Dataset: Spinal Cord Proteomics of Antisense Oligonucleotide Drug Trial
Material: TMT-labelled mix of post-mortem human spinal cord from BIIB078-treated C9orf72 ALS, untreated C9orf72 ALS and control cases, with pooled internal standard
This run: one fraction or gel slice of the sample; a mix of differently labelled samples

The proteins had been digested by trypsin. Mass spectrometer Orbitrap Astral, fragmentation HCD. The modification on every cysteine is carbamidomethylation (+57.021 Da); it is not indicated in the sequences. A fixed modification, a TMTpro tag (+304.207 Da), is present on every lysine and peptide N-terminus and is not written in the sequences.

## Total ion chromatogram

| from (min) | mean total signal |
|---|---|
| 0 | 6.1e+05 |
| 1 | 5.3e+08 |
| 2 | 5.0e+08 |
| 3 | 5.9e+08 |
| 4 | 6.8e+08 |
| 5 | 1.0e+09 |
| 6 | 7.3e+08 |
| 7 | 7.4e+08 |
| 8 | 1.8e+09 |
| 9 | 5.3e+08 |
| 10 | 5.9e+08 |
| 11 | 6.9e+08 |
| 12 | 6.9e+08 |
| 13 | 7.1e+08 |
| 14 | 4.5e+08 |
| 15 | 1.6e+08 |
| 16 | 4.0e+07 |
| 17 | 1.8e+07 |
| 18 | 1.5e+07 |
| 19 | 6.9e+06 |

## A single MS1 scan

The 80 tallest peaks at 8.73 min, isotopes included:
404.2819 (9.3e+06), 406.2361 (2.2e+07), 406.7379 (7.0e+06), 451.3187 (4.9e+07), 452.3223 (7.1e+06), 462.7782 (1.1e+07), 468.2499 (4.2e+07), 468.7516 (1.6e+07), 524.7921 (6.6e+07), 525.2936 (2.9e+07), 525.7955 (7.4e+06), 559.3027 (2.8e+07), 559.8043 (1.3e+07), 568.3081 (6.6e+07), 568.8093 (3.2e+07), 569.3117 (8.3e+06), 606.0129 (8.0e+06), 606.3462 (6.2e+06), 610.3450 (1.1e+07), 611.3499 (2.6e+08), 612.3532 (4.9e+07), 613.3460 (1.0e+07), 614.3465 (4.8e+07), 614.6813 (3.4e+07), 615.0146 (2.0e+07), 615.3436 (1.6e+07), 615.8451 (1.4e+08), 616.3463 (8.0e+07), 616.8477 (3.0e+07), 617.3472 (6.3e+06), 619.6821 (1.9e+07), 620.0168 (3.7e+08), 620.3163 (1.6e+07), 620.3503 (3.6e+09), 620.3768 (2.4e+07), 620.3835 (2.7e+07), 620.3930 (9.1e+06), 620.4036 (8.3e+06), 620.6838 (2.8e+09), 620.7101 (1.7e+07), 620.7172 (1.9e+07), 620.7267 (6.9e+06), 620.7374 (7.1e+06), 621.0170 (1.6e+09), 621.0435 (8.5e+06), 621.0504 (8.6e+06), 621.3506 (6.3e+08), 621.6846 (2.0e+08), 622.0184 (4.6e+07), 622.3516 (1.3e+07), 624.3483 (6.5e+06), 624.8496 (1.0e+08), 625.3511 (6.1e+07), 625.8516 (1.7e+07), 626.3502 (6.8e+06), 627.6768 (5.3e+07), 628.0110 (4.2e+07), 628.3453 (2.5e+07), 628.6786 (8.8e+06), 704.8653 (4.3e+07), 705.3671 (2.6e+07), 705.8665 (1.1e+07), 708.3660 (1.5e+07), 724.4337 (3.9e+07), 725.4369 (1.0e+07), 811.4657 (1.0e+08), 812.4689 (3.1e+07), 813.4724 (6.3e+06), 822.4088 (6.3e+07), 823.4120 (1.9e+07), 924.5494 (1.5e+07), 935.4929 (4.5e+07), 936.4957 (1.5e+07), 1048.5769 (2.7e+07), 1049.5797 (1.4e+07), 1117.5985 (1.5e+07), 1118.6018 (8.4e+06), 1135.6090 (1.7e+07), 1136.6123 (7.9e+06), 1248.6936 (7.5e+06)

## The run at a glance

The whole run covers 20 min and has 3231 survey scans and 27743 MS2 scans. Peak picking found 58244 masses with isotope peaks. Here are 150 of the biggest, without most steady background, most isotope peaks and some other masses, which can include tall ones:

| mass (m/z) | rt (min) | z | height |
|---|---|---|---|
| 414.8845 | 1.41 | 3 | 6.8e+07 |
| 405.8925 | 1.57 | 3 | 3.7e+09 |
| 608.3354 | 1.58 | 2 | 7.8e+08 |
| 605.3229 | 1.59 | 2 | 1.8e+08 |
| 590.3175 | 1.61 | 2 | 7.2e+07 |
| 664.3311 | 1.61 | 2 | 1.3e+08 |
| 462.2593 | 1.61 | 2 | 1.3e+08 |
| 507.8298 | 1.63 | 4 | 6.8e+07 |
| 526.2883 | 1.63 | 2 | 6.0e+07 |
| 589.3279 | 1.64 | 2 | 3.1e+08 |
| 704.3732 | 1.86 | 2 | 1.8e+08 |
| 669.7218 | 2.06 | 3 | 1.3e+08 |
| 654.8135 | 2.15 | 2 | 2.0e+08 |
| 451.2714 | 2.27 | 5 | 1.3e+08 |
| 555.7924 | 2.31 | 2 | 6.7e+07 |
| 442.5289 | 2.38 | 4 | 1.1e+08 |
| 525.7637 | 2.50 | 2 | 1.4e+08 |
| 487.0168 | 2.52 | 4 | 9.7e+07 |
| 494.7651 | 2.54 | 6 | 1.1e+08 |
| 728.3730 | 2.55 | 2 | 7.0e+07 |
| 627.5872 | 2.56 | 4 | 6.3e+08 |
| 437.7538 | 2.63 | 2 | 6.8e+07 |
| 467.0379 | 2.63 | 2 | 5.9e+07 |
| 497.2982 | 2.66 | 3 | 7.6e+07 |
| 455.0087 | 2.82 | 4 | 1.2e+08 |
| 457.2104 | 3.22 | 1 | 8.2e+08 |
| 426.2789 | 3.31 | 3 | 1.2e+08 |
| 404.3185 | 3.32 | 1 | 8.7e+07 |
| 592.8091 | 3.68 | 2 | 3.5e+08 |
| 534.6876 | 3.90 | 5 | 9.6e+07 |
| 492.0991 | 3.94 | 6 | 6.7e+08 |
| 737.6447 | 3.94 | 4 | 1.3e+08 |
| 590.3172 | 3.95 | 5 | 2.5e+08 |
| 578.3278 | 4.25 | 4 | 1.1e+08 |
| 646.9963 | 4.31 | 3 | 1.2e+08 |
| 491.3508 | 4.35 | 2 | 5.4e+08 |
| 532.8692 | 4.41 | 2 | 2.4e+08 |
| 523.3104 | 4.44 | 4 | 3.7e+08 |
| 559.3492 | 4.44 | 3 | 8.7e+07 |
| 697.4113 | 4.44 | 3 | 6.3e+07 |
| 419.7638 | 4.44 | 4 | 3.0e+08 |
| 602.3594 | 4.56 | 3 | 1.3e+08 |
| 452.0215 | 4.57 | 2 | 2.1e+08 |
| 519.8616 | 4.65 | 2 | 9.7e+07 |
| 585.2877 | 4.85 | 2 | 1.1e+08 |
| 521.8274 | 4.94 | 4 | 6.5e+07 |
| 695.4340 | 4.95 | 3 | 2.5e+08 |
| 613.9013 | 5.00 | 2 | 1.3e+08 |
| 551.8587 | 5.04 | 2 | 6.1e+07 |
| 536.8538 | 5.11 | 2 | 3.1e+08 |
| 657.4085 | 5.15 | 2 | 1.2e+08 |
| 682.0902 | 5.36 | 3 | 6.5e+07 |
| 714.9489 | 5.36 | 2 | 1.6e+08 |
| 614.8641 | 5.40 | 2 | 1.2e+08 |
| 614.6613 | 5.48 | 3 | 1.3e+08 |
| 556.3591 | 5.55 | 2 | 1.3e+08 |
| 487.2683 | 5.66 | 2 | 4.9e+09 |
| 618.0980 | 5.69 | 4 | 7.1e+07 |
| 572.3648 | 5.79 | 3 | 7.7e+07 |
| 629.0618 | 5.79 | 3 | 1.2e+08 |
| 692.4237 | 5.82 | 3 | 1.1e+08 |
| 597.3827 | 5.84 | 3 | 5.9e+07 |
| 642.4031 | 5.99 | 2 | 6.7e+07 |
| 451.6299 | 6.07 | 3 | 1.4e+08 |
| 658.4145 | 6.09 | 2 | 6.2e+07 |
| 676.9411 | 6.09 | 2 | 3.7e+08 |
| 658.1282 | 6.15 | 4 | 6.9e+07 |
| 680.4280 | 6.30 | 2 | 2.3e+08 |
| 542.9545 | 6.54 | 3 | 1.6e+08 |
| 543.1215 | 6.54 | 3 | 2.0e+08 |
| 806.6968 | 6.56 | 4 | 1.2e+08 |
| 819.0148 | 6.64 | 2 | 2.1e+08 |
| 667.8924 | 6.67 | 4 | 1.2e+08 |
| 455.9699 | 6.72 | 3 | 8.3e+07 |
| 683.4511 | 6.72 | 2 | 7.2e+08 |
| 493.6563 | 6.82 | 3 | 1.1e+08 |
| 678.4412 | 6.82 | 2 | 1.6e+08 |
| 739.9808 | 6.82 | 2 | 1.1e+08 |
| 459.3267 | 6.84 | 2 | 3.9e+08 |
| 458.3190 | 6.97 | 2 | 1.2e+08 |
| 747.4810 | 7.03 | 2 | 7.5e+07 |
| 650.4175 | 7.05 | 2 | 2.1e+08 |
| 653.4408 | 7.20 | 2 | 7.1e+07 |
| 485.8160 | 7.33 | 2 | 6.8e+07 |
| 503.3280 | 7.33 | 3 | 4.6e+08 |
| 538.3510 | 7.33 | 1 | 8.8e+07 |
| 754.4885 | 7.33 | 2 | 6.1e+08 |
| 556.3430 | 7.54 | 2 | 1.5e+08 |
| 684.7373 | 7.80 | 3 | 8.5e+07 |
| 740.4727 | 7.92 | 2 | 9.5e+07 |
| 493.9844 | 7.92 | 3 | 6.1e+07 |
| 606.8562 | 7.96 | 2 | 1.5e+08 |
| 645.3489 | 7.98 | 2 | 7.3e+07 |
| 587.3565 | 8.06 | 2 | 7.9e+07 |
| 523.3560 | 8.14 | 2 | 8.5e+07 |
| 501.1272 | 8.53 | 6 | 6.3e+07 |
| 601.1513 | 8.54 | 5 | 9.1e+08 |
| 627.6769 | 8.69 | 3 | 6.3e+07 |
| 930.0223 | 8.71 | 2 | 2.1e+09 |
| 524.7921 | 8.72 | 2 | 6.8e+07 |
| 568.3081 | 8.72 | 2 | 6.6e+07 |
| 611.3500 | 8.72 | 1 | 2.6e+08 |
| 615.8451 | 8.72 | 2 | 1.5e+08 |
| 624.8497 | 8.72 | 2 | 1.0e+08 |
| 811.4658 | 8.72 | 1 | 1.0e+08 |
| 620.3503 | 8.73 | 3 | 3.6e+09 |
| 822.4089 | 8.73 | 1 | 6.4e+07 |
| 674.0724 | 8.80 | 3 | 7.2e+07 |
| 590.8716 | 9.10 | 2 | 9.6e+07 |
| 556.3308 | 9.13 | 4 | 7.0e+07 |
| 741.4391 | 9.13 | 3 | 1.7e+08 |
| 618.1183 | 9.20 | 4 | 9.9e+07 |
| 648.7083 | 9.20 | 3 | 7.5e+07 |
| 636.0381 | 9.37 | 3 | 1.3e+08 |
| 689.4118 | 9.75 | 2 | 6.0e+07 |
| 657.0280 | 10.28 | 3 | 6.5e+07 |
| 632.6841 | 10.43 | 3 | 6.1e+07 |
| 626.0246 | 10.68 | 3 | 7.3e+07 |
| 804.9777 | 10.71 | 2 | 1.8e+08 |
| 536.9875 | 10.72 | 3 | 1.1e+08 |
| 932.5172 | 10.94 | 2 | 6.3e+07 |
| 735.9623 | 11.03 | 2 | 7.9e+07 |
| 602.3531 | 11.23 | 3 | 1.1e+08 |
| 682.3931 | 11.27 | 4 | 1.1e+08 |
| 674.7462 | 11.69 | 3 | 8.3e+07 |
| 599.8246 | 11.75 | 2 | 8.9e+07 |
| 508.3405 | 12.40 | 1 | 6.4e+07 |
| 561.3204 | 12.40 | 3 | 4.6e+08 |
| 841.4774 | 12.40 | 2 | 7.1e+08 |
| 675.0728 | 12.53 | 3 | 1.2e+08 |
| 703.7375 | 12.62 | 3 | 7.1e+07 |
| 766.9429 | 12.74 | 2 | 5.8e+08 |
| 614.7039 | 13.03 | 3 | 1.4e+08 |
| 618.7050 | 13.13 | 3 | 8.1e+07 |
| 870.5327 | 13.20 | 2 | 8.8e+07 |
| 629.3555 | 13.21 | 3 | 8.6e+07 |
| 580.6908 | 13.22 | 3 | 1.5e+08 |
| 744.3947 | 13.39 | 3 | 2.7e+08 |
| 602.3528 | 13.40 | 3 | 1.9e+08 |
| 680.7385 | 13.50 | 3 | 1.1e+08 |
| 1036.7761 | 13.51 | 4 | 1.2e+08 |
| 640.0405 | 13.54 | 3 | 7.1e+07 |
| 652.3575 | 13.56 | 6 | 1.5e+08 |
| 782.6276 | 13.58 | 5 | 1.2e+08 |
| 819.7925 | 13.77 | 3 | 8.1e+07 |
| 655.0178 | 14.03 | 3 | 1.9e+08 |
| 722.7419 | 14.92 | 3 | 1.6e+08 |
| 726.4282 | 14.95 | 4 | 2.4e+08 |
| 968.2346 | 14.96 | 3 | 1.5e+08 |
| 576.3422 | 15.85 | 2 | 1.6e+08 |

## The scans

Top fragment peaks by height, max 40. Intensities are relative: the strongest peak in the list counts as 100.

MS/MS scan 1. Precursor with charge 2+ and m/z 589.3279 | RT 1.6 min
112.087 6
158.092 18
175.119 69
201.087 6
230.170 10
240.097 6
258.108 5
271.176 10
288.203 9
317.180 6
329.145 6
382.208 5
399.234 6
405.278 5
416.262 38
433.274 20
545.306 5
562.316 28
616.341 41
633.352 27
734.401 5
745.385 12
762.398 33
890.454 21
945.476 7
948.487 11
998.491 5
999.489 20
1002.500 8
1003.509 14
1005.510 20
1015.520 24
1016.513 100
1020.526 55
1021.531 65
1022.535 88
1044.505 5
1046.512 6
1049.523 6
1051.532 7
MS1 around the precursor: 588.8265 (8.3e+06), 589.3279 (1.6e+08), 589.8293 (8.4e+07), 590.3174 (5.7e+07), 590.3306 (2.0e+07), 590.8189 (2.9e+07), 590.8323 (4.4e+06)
Fragment assignments:
175.12,y1
616.34,y5
416.26,y3
762.40,b4
562.32,b2
633.35,b3
890.45,b5
433.27,b1
158.09,y1-NH3
745.39,y6
271.18,y2-NH3
288.20,y2
329.15,internal AEQ
112.09,R-NH3 immonium
240.10,internal EQ-H2O
399.23,y3-NH3
201.09,internal EA
258.11,internal EQ
545.31,y4
734.40,a4
405.28,a1
Likeliest peptide: QEAEQLR
Confidence: almost certain
Alternative assignments: n/a

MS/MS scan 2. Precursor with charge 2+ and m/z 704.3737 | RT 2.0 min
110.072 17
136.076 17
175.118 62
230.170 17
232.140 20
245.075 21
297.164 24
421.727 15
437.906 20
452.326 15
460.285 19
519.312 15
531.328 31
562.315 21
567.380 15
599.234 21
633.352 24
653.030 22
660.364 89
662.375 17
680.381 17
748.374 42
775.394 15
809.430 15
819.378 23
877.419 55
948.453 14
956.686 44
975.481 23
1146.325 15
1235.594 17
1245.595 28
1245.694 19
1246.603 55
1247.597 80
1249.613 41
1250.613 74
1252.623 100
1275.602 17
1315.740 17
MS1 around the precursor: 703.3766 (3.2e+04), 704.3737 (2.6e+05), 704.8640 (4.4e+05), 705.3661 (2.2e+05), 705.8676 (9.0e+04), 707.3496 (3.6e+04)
Fragment assignments:
660.36,y6
175.12,y1
877.42,b5
748.37,b4
531.33,y5
633.35,b3
975.48,y9
562.32,b2
460.29,y4
775.39,y7
948.45,b6
Likeliest peptide: QEADEATLAR
Confidence: almost certain
Alternative assignments: n/a

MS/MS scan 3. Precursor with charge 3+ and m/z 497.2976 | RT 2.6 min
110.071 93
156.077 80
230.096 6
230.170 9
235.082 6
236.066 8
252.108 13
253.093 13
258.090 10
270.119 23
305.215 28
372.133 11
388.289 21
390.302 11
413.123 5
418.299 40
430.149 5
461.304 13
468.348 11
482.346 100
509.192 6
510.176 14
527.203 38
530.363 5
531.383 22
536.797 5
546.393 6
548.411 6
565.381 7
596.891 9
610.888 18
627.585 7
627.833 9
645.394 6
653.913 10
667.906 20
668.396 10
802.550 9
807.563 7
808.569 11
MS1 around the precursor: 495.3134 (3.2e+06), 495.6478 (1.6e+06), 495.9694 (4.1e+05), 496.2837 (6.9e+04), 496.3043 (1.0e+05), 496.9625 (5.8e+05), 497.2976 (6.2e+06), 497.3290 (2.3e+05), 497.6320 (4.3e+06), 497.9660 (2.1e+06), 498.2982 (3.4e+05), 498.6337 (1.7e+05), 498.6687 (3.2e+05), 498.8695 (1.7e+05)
Fragment assignments:
482.35,b3++
110.07,H immonium
156.08,y1
418.30,b1
527.20,y4
305.22,intact tag
270.12,y2
531.38,b2
667.91,b6++
610.89,b5++
510.18,y4-NH3
252.11,y2-H2O
253.09,y2-NH3
390.30,a1
372.13,internal PCN
258.09,internal PC
509.19,y4-H2O
546.39,internal IK
230.10,internal PC-CO
430.15,y3
413.12,y3-NH3
530.36,internal KP
536.80,y6++
Likeliest peptide: IIKPCNH
Confidence: almost certain
Alternative assignments: n/a

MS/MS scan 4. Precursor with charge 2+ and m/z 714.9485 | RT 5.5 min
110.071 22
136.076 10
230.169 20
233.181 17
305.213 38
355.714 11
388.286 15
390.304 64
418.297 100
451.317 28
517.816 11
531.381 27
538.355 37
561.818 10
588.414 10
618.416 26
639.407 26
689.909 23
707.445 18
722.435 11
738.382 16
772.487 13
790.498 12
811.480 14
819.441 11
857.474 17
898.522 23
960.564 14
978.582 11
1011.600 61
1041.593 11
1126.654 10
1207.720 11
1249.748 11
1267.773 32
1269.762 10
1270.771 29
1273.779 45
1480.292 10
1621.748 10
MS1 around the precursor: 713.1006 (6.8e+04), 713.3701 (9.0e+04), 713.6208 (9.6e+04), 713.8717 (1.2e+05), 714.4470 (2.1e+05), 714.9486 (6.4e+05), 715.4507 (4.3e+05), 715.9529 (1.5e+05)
Fragment assignments:
418.30,b1
390.30,a1
1011.60,y7
305.21,intact tag
538.36,y2
451.32,y1
531.38,b2
618.42,b3
639.41,y3
898.52,y6
960.56,b7-H2O
811.48,y5
772.49,b5-H2O
790.50,b5
978.58,b7
722.44,y4-H2O
Likeliest peptide: ILSATTSK
Confidence: almost certain
Alternative assignments: n/a

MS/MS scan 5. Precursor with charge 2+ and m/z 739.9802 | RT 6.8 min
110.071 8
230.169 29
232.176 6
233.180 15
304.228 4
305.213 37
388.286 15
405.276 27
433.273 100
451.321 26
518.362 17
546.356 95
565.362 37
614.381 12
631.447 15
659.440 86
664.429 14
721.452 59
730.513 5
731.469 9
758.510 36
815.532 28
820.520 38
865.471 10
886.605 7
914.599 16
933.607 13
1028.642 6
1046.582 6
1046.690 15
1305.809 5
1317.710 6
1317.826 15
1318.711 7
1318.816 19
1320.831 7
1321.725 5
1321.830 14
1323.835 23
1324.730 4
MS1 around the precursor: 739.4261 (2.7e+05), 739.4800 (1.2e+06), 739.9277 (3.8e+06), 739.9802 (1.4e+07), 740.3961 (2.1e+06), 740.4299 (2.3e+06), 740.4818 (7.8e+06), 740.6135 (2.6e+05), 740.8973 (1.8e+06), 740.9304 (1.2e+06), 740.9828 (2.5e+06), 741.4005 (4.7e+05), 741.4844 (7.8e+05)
Fragment assignments:
433.27,b1
546.36,b2
659.44,b3
721.45,y4
820.52,y5
305.21,intact tag
565.36,y2
758.51,b4
815.53,b5
405.28,a1
451.32,y1
518.36,a2
914.60,b6
1046.69,y7
631.45,a3
664.43,y3
933.61,y6
731.47,precursor-NH3++
886.61,a6
1028.64,b7
730.51,a4
Likeliest peptide: QLIVGVNK
Confidence: highly likely
Alternative assignments: QILVGVNK (less likely)
These differ only by I and L, which have the same mass.

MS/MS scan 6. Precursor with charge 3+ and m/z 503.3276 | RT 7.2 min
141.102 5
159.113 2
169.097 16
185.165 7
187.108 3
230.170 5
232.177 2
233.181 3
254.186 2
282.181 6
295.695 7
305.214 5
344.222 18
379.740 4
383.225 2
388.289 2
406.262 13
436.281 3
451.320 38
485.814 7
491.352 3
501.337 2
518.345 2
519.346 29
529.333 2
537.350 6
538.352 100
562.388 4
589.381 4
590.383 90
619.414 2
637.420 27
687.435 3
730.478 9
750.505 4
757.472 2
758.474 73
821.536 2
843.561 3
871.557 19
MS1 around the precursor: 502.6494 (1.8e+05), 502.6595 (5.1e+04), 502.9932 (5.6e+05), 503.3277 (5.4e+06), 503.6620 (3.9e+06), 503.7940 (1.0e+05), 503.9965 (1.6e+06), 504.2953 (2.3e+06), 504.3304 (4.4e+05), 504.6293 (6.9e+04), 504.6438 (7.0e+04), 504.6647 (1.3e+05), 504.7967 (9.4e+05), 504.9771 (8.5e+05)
Fragment assignments:
538.35,y2
590.38,b3
758.47,b5
451.32,y1
519.35,b2
637.42,y3
871.56,b6
169.10,internal AP
406.26,b1
730.48,a5
282.18,internal IAP
141.10,internal AP-CO
305.21,intact tag
750.51,y4
562.39,a3
491.35,a2
843.56,a6
187.11,internal VS
687.44,b4
501.34,b2-H2O
619.41,y3-H2O
821.54,y5
159.11,internal VS-CO
Likeliest peptide: TIAPALVSK
Confidence: almost certain
Alternative assignments: n/a

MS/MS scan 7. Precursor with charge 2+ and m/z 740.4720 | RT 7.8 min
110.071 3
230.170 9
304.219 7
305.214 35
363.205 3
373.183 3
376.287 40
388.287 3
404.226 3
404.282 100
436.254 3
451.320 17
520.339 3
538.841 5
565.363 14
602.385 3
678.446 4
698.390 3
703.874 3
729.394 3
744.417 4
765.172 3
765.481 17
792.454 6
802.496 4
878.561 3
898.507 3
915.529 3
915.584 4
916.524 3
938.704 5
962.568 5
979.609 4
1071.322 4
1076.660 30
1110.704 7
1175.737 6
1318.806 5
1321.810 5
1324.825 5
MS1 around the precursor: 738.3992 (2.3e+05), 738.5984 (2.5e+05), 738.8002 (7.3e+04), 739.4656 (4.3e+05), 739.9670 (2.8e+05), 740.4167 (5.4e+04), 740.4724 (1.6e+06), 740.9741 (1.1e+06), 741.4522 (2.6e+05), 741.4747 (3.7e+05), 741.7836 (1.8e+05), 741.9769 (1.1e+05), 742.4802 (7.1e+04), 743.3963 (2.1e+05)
Fragment assignments:
404.28,b1
376.29,a1
305.21,intact tag
1076.66,y7
451.32,y1
765.48,y4
565.36,y2
538.84,y7++
678.45,y3
802.50,b5
979.61,y6
915.58,b6
878.56,y5
602.39,b3
Likeliest peptide: VPTISINK
Confidence: almost certain
Alternative assignments: n/a

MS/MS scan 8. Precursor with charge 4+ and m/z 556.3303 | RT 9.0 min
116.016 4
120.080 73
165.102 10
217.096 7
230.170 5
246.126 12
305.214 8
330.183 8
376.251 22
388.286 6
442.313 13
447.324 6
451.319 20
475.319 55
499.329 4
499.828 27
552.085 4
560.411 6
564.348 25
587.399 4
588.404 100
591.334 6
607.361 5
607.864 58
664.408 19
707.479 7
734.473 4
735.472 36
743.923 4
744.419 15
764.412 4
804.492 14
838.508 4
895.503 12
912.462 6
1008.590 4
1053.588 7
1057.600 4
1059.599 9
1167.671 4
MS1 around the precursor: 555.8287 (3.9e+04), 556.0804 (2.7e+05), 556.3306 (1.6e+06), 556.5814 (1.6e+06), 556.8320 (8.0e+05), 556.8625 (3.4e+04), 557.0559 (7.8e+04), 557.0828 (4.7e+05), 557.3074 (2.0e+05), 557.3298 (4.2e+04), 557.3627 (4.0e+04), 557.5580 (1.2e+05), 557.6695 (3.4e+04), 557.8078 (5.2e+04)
Fragment assignments:
588.40,b3
120.08,F immonium
607.86,y5++
475.32,b2
735.47,b4
499.83,y3++
564.35,y4++
376.25,b1
451.32,y1
664.41,y6++
744.42,y7++
442.31,y2++
895.50,b5
305.21,intact tag
707.48,a4
560.41,a3
447.32,a2
764.41,internal SEDK
1008.59,b6
Likeliest peptide: AVLFCLSEDKK
Confidence: almost certain
Alternative assignments: n/a

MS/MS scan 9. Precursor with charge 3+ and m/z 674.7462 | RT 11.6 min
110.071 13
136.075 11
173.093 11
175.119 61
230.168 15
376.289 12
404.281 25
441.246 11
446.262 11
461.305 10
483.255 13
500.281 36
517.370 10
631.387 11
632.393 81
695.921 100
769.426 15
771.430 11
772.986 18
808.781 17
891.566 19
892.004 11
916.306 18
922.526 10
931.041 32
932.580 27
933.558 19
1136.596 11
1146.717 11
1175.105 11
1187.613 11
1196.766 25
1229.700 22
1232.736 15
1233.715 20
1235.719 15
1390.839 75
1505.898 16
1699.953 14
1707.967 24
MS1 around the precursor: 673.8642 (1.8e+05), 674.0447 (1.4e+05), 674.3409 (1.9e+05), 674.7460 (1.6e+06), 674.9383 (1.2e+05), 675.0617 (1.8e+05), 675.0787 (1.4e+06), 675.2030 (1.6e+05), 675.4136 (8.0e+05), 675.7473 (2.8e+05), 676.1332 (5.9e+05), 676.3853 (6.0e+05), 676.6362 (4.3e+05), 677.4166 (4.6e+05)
Fragment assignments:
695.92,y9++
632.39,b3
1390.84,y9
175.12,y1
500.28,y4
932.58,y5
404.28,b1
891.57,internal PFTIK
1505.90,b8-NH3
483.26,y4-NH3
376.29,a1
1146.72,y7
517.37,b2
Likeliest peptide: VLDPFTIKPLDR
Confidence: almost certain
Alternative assignments: n/a

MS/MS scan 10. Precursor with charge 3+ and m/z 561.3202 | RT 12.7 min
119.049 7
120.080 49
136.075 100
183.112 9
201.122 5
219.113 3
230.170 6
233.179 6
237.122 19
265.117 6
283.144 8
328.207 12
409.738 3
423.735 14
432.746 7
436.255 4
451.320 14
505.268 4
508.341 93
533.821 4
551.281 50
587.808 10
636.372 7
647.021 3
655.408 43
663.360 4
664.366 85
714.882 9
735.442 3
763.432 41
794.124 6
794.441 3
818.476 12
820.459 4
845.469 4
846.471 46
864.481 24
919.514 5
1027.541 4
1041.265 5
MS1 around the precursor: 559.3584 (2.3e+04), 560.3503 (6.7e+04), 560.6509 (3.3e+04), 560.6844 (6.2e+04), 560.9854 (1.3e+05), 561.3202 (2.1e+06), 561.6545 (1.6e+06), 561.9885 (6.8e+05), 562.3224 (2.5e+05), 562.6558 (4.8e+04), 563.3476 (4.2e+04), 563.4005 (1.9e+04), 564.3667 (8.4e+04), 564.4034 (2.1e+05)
Fragment assignments:
136.08,Y immonium
508.34,y2
664.37,b3
551.28,b2
120.08,F immonium
846.47,b5-H2O
655.41,y3
763.43,b4
864.48,b5
237.12,internal TY-CO
451.32,y1
818.48,y4
328.21,y3++
183.11,internal VT-H2O
636.37,a3
265.12,internal TY
919.51,y5
201.12,internal VT
436.26,b1
1027.54,b6
735.44,a4
409.74,y4++
Likeliest peptide: MDLVTYFGK
Confidence: almost certain
Alternative assignments: n/a

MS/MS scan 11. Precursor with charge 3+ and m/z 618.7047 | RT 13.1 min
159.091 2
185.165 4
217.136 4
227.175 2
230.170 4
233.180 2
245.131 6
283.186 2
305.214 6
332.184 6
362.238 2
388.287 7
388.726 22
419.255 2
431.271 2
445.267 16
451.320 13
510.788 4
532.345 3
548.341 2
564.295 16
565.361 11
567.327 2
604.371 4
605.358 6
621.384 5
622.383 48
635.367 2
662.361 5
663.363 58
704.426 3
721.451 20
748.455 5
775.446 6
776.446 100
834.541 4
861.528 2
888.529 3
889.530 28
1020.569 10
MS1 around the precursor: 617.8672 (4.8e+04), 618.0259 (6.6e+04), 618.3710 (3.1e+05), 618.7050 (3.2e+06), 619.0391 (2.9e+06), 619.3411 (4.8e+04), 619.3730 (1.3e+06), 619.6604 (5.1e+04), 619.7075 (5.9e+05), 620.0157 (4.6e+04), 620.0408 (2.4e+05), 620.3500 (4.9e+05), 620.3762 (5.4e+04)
Fragment assignments:
776.45,b5
663.36,b4
622.38,y3
889.53,b6
721.45,y4
564.30,b3
451.32,y1
565.36,y2
1020.57,b7
245.13,internal IM
305.21,intact tag
605.36,y3-NH3
748.46,a5
217.14,internal IM-CO
834.54,y5
604.37,y3-H2O
704.43,y4-NH3
548.34,y2-NH3
635.37,a4
227.18,internal II
362.24,b1
283.19,y2++
Likeliest peptide: GSDVIIMLVGNK
Confidence: almost certain
Alternative assignments: n/a

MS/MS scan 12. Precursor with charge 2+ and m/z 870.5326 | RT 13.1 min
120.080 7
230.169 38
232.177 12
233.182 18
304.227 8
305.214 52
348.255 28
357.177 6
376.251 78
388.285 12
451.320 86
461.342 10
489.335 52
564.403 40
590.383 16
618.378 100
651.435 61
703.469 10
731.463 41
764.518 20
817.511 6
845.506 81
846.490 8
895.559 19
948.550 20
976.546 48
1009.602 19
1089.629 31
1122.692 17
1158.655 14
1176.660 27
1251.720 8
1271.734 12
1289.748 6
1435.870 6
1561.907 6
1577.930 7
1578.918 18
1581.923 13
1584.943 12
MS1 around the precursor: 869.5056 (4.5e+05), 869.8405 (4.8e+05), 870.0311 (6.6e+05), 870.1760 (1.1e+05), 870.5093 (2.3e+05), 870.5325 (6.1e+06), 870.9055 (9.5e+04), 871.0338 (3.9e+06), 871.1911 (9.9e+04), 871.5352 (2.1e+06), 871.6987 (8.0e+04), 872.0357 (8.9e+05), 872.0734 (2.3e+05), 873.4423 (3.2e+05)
Fragment assignments:
618.38,b3
451.32,y1
845.51,b5
376.25,b1
651.44,y3
489.34,b2
305.21,intact tag
976.55,b6
731.46,b4
564.40,y2
1089.63,b7
348.26,a1
1176.66,b8
764.52,y4
948.55,a6
1009.60,y6
895.56,y5
1122.69,y7
590.38,a3
1158.66,b8-H2O
1271.73,b9-H2O
461.34,a2
703.47,a4
1251.72,y8
1289.75,b9
817.51,a5
357.18,internal ELN
Likeliest peptide: ALELNMLSLK
Confidence: almost certain
Alternative assignments: n/a

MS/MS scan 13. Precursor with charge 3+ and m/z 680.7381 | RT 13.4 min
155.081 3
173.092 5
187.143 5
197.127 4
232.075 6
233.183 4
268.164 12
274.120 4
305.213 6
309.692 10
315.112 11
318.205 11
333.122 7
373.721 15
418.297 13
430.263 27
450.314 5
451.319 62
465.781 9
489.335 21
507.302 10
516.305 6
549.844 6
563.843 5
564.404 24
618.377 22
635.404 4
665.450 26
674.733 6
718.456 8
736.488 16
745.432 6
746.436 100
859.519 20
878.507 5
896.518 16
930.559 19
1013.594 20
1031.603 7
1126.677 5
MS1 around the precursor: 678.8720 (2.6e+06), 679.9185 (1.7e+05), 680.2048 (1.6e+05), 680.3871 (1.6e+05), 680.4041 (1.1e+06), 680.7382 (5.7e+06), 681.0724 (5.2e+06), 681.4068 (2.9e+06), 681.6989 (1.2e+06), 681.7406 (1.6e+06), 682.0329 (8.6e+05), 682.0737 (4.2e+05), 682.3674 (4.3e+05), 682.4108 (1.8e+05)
Fragment assignments:
746.44,b4
451.32,y1
665.45,y3
564.40,y2
618.38,b3
489.34,b2
859.52,b5
1013.59,b7-H2O
930.56,b6
736.49,y4
896.52,y5
418.30,b1
315.11,internal CAT-H2O
333.12,internal CAT
1031.60,b7
305.21,intact tag
674.73,precursor-H2O+++
232.08,internal CA
878.51,y5-H2O
173.09,internal AT
1126.68,b8-H2O
274.12,internal LC
155.08,internal AT-H2O
Likeliest peptide: LAEQIATLCATLK
Confidence: almost certain
Alternative assignments: n/a

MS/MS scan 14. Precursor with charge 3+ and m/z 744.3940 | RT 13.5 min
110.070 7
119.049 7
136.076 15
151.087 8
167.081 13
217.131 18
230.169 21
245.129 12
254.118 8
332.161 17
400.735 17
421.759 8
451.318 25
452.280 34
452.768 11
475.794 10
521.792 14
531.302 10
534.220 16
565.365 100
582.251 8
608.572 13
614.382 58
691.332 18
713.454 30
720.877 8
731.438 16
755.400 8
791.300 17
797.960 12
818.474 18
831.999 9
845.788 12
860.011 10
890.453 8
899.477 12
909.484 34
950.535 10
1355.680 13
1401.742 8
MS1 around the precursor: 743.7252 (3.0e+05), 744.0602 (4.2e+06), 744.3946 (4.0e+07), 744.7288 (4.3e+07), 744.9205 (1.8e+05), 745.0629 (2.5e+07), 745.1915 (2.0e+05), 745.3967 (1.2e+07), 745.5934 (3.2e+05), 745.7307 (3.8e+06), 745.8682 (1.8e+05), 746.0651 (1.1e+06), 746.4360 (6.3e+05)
Fragment assignments:
565.37,b2
614.38,y2
452.28,b1
909.48,b5
713.45,y3
451.32,y1
217.13,internal PF-CO
332.16,internal SPF
136.08,Y immonium
1355.68,b9
245.13,internal PF
890.45,y12++
Likeliest peptide: FIPCSPFSDYVYK
Confidence: almost certain
Alternative assignments: n/a

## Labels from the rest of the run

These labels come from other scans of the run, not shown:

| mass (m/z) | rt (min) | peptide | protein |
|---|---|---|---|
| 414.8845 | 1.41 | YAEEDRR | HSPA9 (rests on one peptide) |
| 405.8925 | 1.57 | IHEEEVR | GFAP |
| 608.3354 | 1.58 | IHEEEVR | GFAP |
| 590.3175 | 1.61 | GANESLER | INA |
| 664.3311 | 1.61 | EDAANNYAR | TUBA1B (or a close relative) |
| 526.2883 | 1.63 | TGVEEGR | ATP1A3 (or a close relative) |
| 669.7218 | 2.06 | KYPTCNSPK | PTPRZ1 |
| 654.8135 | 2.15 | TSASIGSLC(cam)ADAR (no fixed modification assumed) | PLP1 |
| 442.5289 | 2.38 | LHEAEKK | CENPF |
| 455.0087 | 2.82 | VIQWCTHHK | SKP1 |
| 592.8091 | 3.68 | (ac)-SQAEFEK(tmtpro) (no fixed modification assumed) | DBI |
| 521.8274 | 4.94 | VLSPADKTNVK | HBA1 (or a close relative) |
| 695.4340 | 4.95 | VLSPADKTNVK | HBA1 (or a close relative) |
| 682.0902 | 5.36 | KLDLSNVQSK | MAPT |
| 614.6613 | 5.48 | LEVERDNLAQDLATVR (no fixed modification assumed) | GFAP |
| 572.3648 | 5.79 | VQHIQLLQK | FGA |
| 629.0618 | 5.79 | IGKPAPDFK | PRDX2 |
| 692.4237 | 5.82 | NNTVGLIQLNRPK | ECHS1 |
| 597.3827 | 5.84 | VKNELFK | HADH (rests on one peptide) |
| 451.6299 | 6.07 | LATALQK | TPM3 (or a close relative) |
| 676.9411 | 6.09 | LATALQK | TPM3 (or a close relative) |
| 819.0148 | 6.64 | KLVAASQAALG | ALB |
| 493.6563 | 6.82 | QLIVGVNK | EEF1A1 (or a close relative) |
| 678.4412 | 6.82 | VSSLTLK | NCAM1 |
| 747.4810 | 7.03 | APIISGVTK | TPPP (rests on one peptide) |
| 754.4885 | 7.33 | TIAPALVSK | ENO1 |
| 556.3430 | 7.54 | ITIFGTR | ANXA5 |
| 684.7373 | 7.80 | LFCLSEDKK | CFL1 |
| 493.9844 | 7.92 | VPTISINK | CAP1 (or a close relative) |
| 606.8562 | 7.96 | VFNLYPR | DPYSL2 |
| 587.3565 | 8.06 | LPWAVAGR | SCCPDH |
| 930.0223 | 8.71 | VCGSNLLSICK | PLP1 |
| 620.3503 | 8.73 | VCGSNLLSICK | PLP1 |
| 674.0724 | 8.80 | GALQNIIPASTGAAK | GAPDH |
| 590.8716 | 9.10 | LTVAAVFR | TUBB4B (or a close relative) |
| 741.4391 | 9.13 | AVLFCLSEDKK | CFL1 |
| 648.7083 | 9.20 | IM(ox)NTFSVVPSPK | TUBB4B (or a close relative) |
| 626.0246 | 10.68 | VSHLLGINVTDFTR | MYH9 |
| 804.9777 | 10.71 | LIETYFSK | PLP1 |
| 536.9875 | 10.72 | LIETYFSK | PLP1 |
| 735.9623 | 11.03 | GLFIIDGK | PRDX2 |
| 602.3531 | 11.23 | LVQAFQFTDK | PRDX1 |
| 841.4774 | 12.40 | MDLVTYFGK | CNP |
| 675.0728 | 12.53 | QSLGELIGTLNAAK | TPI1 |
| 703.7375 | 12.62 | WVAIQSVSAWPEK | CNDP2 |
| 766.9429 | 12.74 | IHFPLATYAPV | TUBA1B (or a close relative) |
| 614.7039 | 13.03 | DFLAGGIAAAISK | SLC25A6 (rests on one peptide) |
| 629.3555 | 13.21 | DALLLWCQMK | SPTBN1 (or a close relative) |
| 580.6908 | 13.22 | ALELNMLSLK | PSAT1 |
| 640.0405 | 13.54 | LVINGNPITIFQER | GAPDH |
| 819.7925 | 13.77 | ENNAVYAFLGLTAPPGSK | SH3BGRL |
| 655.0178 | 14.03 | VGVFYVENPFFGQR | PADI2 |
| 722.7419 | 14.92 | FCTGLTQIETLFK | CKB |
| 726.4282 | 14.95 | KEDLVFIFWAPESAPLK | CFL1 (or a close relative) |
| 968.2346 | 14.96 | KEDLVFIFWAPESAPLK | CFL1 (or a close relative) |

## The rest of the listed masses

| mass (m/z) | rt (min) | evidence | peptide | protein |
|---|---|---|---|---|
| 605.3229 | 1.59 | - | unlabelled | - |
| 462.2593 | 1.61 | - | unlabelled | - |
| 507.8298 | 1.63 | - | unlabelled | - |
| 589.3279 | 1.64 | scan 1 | QEAEQLR | GNB2 (or a close relative) |
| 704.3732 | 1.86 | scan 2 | QEADEATLAR | GFAP |
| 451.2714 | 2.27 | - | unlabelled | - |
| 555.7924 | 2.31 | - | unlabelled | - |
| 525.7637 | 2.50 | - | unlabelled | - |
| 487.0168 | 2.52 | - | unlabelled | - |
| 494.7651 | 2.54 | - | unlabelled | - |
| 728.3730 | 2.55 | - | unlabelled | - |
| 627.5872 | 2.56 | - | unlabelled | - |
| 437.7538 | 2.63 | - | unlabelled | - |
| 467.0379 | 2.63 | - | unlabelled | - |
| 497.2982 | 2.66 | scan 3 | IIKPCNH | GLUD2 (or a close relative) |
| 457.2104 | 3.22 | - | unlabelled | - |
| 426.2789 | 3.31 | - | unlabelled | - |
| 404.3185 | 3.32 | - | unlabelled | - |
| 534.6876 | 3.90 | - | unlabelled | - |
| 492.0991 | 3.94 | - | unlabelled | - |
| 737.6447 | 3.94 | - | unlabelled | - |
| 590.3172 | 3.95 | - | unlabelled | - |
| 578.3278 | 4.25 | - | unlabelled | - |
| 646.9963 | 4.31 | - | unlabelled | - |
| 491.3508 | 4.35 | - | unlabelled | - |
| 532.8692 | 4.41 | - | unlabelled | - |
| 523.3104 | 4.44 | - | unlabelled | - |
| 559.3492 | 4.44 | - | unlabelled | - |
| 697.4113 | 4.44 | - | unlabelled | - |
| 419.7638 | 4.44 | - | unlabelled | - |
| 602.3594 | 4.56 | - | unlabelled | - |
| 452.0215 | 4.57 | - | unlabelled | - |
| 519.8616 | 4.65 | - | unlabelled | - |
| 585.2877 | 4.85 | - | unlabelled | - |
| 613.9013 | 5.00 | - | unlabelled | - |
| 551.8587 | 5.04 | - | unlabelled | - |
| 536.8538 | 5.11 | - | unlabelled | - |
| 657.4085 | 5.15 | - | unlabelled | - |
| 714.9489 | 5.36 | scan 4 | ILSATTSK | INA |
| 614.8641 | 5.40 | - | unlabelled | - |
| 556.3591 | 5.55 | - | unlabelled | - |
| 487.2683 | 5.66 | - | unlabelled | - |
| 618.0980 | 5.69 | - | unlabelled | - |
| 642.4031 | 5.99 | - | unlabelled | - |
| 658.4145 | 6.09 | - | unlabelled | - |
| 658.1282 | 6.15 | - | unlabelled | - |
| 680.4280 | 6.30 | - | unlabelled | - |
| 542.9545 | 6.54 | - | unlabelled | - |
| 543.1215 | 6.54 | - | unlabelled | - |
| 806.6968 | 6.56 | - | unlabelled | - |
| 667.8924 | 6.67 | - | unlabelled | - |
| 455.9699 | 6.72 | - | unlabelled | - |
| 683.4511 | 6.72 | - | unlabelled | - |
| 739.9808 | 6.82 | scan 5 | QLIVGVNK | EEF1A1 (or a close relative) |
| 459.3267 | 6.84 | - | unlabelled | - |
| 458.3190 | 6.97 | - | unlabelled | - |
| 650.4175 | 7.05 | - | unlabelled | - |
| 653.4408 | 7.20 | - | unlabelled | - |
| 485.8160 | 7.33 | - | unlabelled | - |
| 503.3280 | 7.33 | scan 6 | TIAPALVSK | ENO1 |
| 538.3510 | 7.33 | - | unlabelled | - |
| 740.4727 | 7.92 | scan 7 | VPTISINK | CAP1 (or a close relative) |
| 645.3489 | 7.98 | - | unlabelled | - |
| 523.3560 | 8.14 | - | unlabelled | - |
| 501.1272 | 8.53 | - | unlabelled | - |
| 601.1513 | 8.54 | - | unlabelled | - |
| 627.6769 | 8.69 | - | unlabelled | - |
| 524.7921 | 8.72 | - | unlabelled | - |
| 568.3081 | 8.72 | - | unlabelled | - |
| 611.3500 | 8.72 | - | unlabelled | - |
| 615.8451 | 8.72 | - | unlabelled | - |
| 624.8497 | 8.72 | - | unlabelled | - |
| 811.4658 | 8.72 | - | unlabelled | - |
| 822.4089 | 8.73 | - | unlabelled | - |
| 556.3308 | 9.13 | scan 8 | AVLFCLSEDKK | CFL1 |
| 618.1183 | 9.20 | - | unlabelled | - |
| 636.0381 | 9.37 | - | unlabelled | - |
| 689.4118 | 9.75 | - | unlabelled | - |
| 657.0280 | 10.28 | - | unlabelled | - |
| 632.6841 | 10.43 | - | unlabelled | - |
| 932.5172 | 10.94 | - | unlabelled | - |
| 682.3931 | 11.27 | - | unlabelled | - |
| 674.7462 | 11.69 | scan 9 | VLDPFTIKPLDR | TKT |
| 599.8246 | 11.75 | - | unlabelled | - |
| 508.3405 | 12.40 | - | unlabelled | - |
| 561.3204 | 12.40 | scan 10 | MDLVTYFGK | CNP |
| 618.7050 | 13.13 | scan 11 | GSDVIIMLVGNK | RAB6A (or a close relative) |
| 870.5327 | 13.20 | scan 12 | ALELNMLSLK | PSAT1 |
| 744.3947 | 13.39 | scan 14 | FIPCSPFSDYVYK | DPYSL3 |
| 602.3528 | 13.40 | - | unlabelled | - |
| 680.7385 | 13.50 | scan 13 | LAEQIATLCATLK | STXBP1 |
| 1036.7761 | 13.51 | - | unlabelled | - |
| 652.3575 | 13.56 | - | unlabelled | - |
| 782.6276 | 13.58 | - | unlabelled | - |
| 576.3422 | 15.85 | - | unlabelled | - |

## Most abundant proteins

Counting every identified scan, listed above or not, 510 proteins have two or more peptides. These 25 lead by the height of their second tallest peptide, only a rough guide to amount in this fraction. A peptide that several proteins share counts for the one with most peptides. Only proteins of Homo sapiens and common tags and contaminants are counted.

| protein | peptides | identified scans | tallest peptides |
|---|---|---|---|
| Albumin (ALB, P02768) | 17 | 26 | 8.7e+08 2.1e+08 4.4e+07 |
| Myelin proteolipid protein (PLP1, P60201) | 9 | 44 | 3.6e+09 2.0e+08 1.8e+08 |
| Glial fibrillary acidic protein (GFAP, P14136) | 36 | 56 | 7.8e+08 1.8e+08 1.3e+08 |
| Neural cell adhesion molecule 1 (NCAM1, P13591) | 5 | 9 | 1.8e+08 1.6e+08 5.4e+07 |
| Cofilin-1 (CFL1, P23528) | 6 | 13 | 1.7e+08 1.5e+08 8.5e+07 |
| Tubulin alpha-1B chain (TUBA1B, P68363) (or a close relative) | 19 | 29 | 5.8e+08 1.3e+08 1.4e+07 |
| Dihydropyrimidinase-related protein 2 (DPYSL2, Q16555) | 7 | 10 | 1.5e+08 1.3e+08 3.5e+06 |
| Peroxiredoxin-2 (PRDX2, P32119) | 3 | 6 | 1.2e+08 7.9e+07 9.8e+05 |
| Tubulin beta-4B chain (TUBB4B, P68371) (or a close relative) | 18 | 28 | 9.6e+07 7.5e+07 5.0e+07 |
| Glyceraldehyde-3-phosphate dehydrogenase (GAPDH, P04406) | 15 | 36 | 9.4e+07 7.2e+07 7.1e+07 |
| Alpha-internexin (INA, Q16352) | 6 | 8 | 1.6e+08 7.2e+07 1.2e+07 |
| Hemoglobin subunit alpha (HBA1, P69905) | 15 | 24 | 2.5e+08 5.8e+07 2.8e+07 |
| Creatine kinase B-type (CKB, P12277) | 3 | 6 | 1.6e+08 5.4e+07 0 |
| Alpha-enolase (ENO1, P06733) | 9 | 17 | 6.1e+08 4.3e+07 4.9e+06 |
| Cytosolic non-specific dipeptidase (CNDP2, Q96KP4) | 5 | 11 | 7.1e+07 3.6e+07 2.9e+06 |
| Profilin-1 (PFN1, P07737) | 3 | 6 | 1.8e+08 3.5e+07 4.0e+05 |
| Glycogen phosphorylase, muscle form (PYGM, P11217) | 3 | 6 | 4.6e+07 3.3e+07 6.6e+04 |
| Spectrin beta chain, non-erythrocytic 1 (SPTBN1, Q01082) | 15 | 23 | 8.6e+07 3.0e+07 1.5e+07 |
| Plectin (PLEC, Q15149) | 23 | 33 | 3.8e+07 2.2e+07 1.8e+07 |
| Importin subunit beta-1 (KPNB1, Q14974) | 3 | 6 | 2.3e+07 2.2e+07 1.2e+06 |
| Collagen alpha-3(VI) chain (COL6A3, P12111) | 9 | 14 | 2.9e+07 1.9e+07 3.4e+06 |
| Collagen alpha-1(I) chain (COL1A1, P02452) | 4 | 8 | 2.4e+07 1.9e+07 1.1e+06 |
| Spectrin alpha chain, non-erythrocytic 1 (SPTAN1, Q13813) | 14 | 22 | 4.1e+07 1.6e+07 3.5e+06 |
| Triosephosphate isomerase (TPI1, P60174) | 4 | 9 | 1.2e+08 1.6e+07 3.5e+06 |
| Pyruvate dehydrogenase E1 component subunit beta, mitochondrial (PDHB, P11177) | 3 | 7 | 2.5e+07 1.6e+07 3.3e+06 |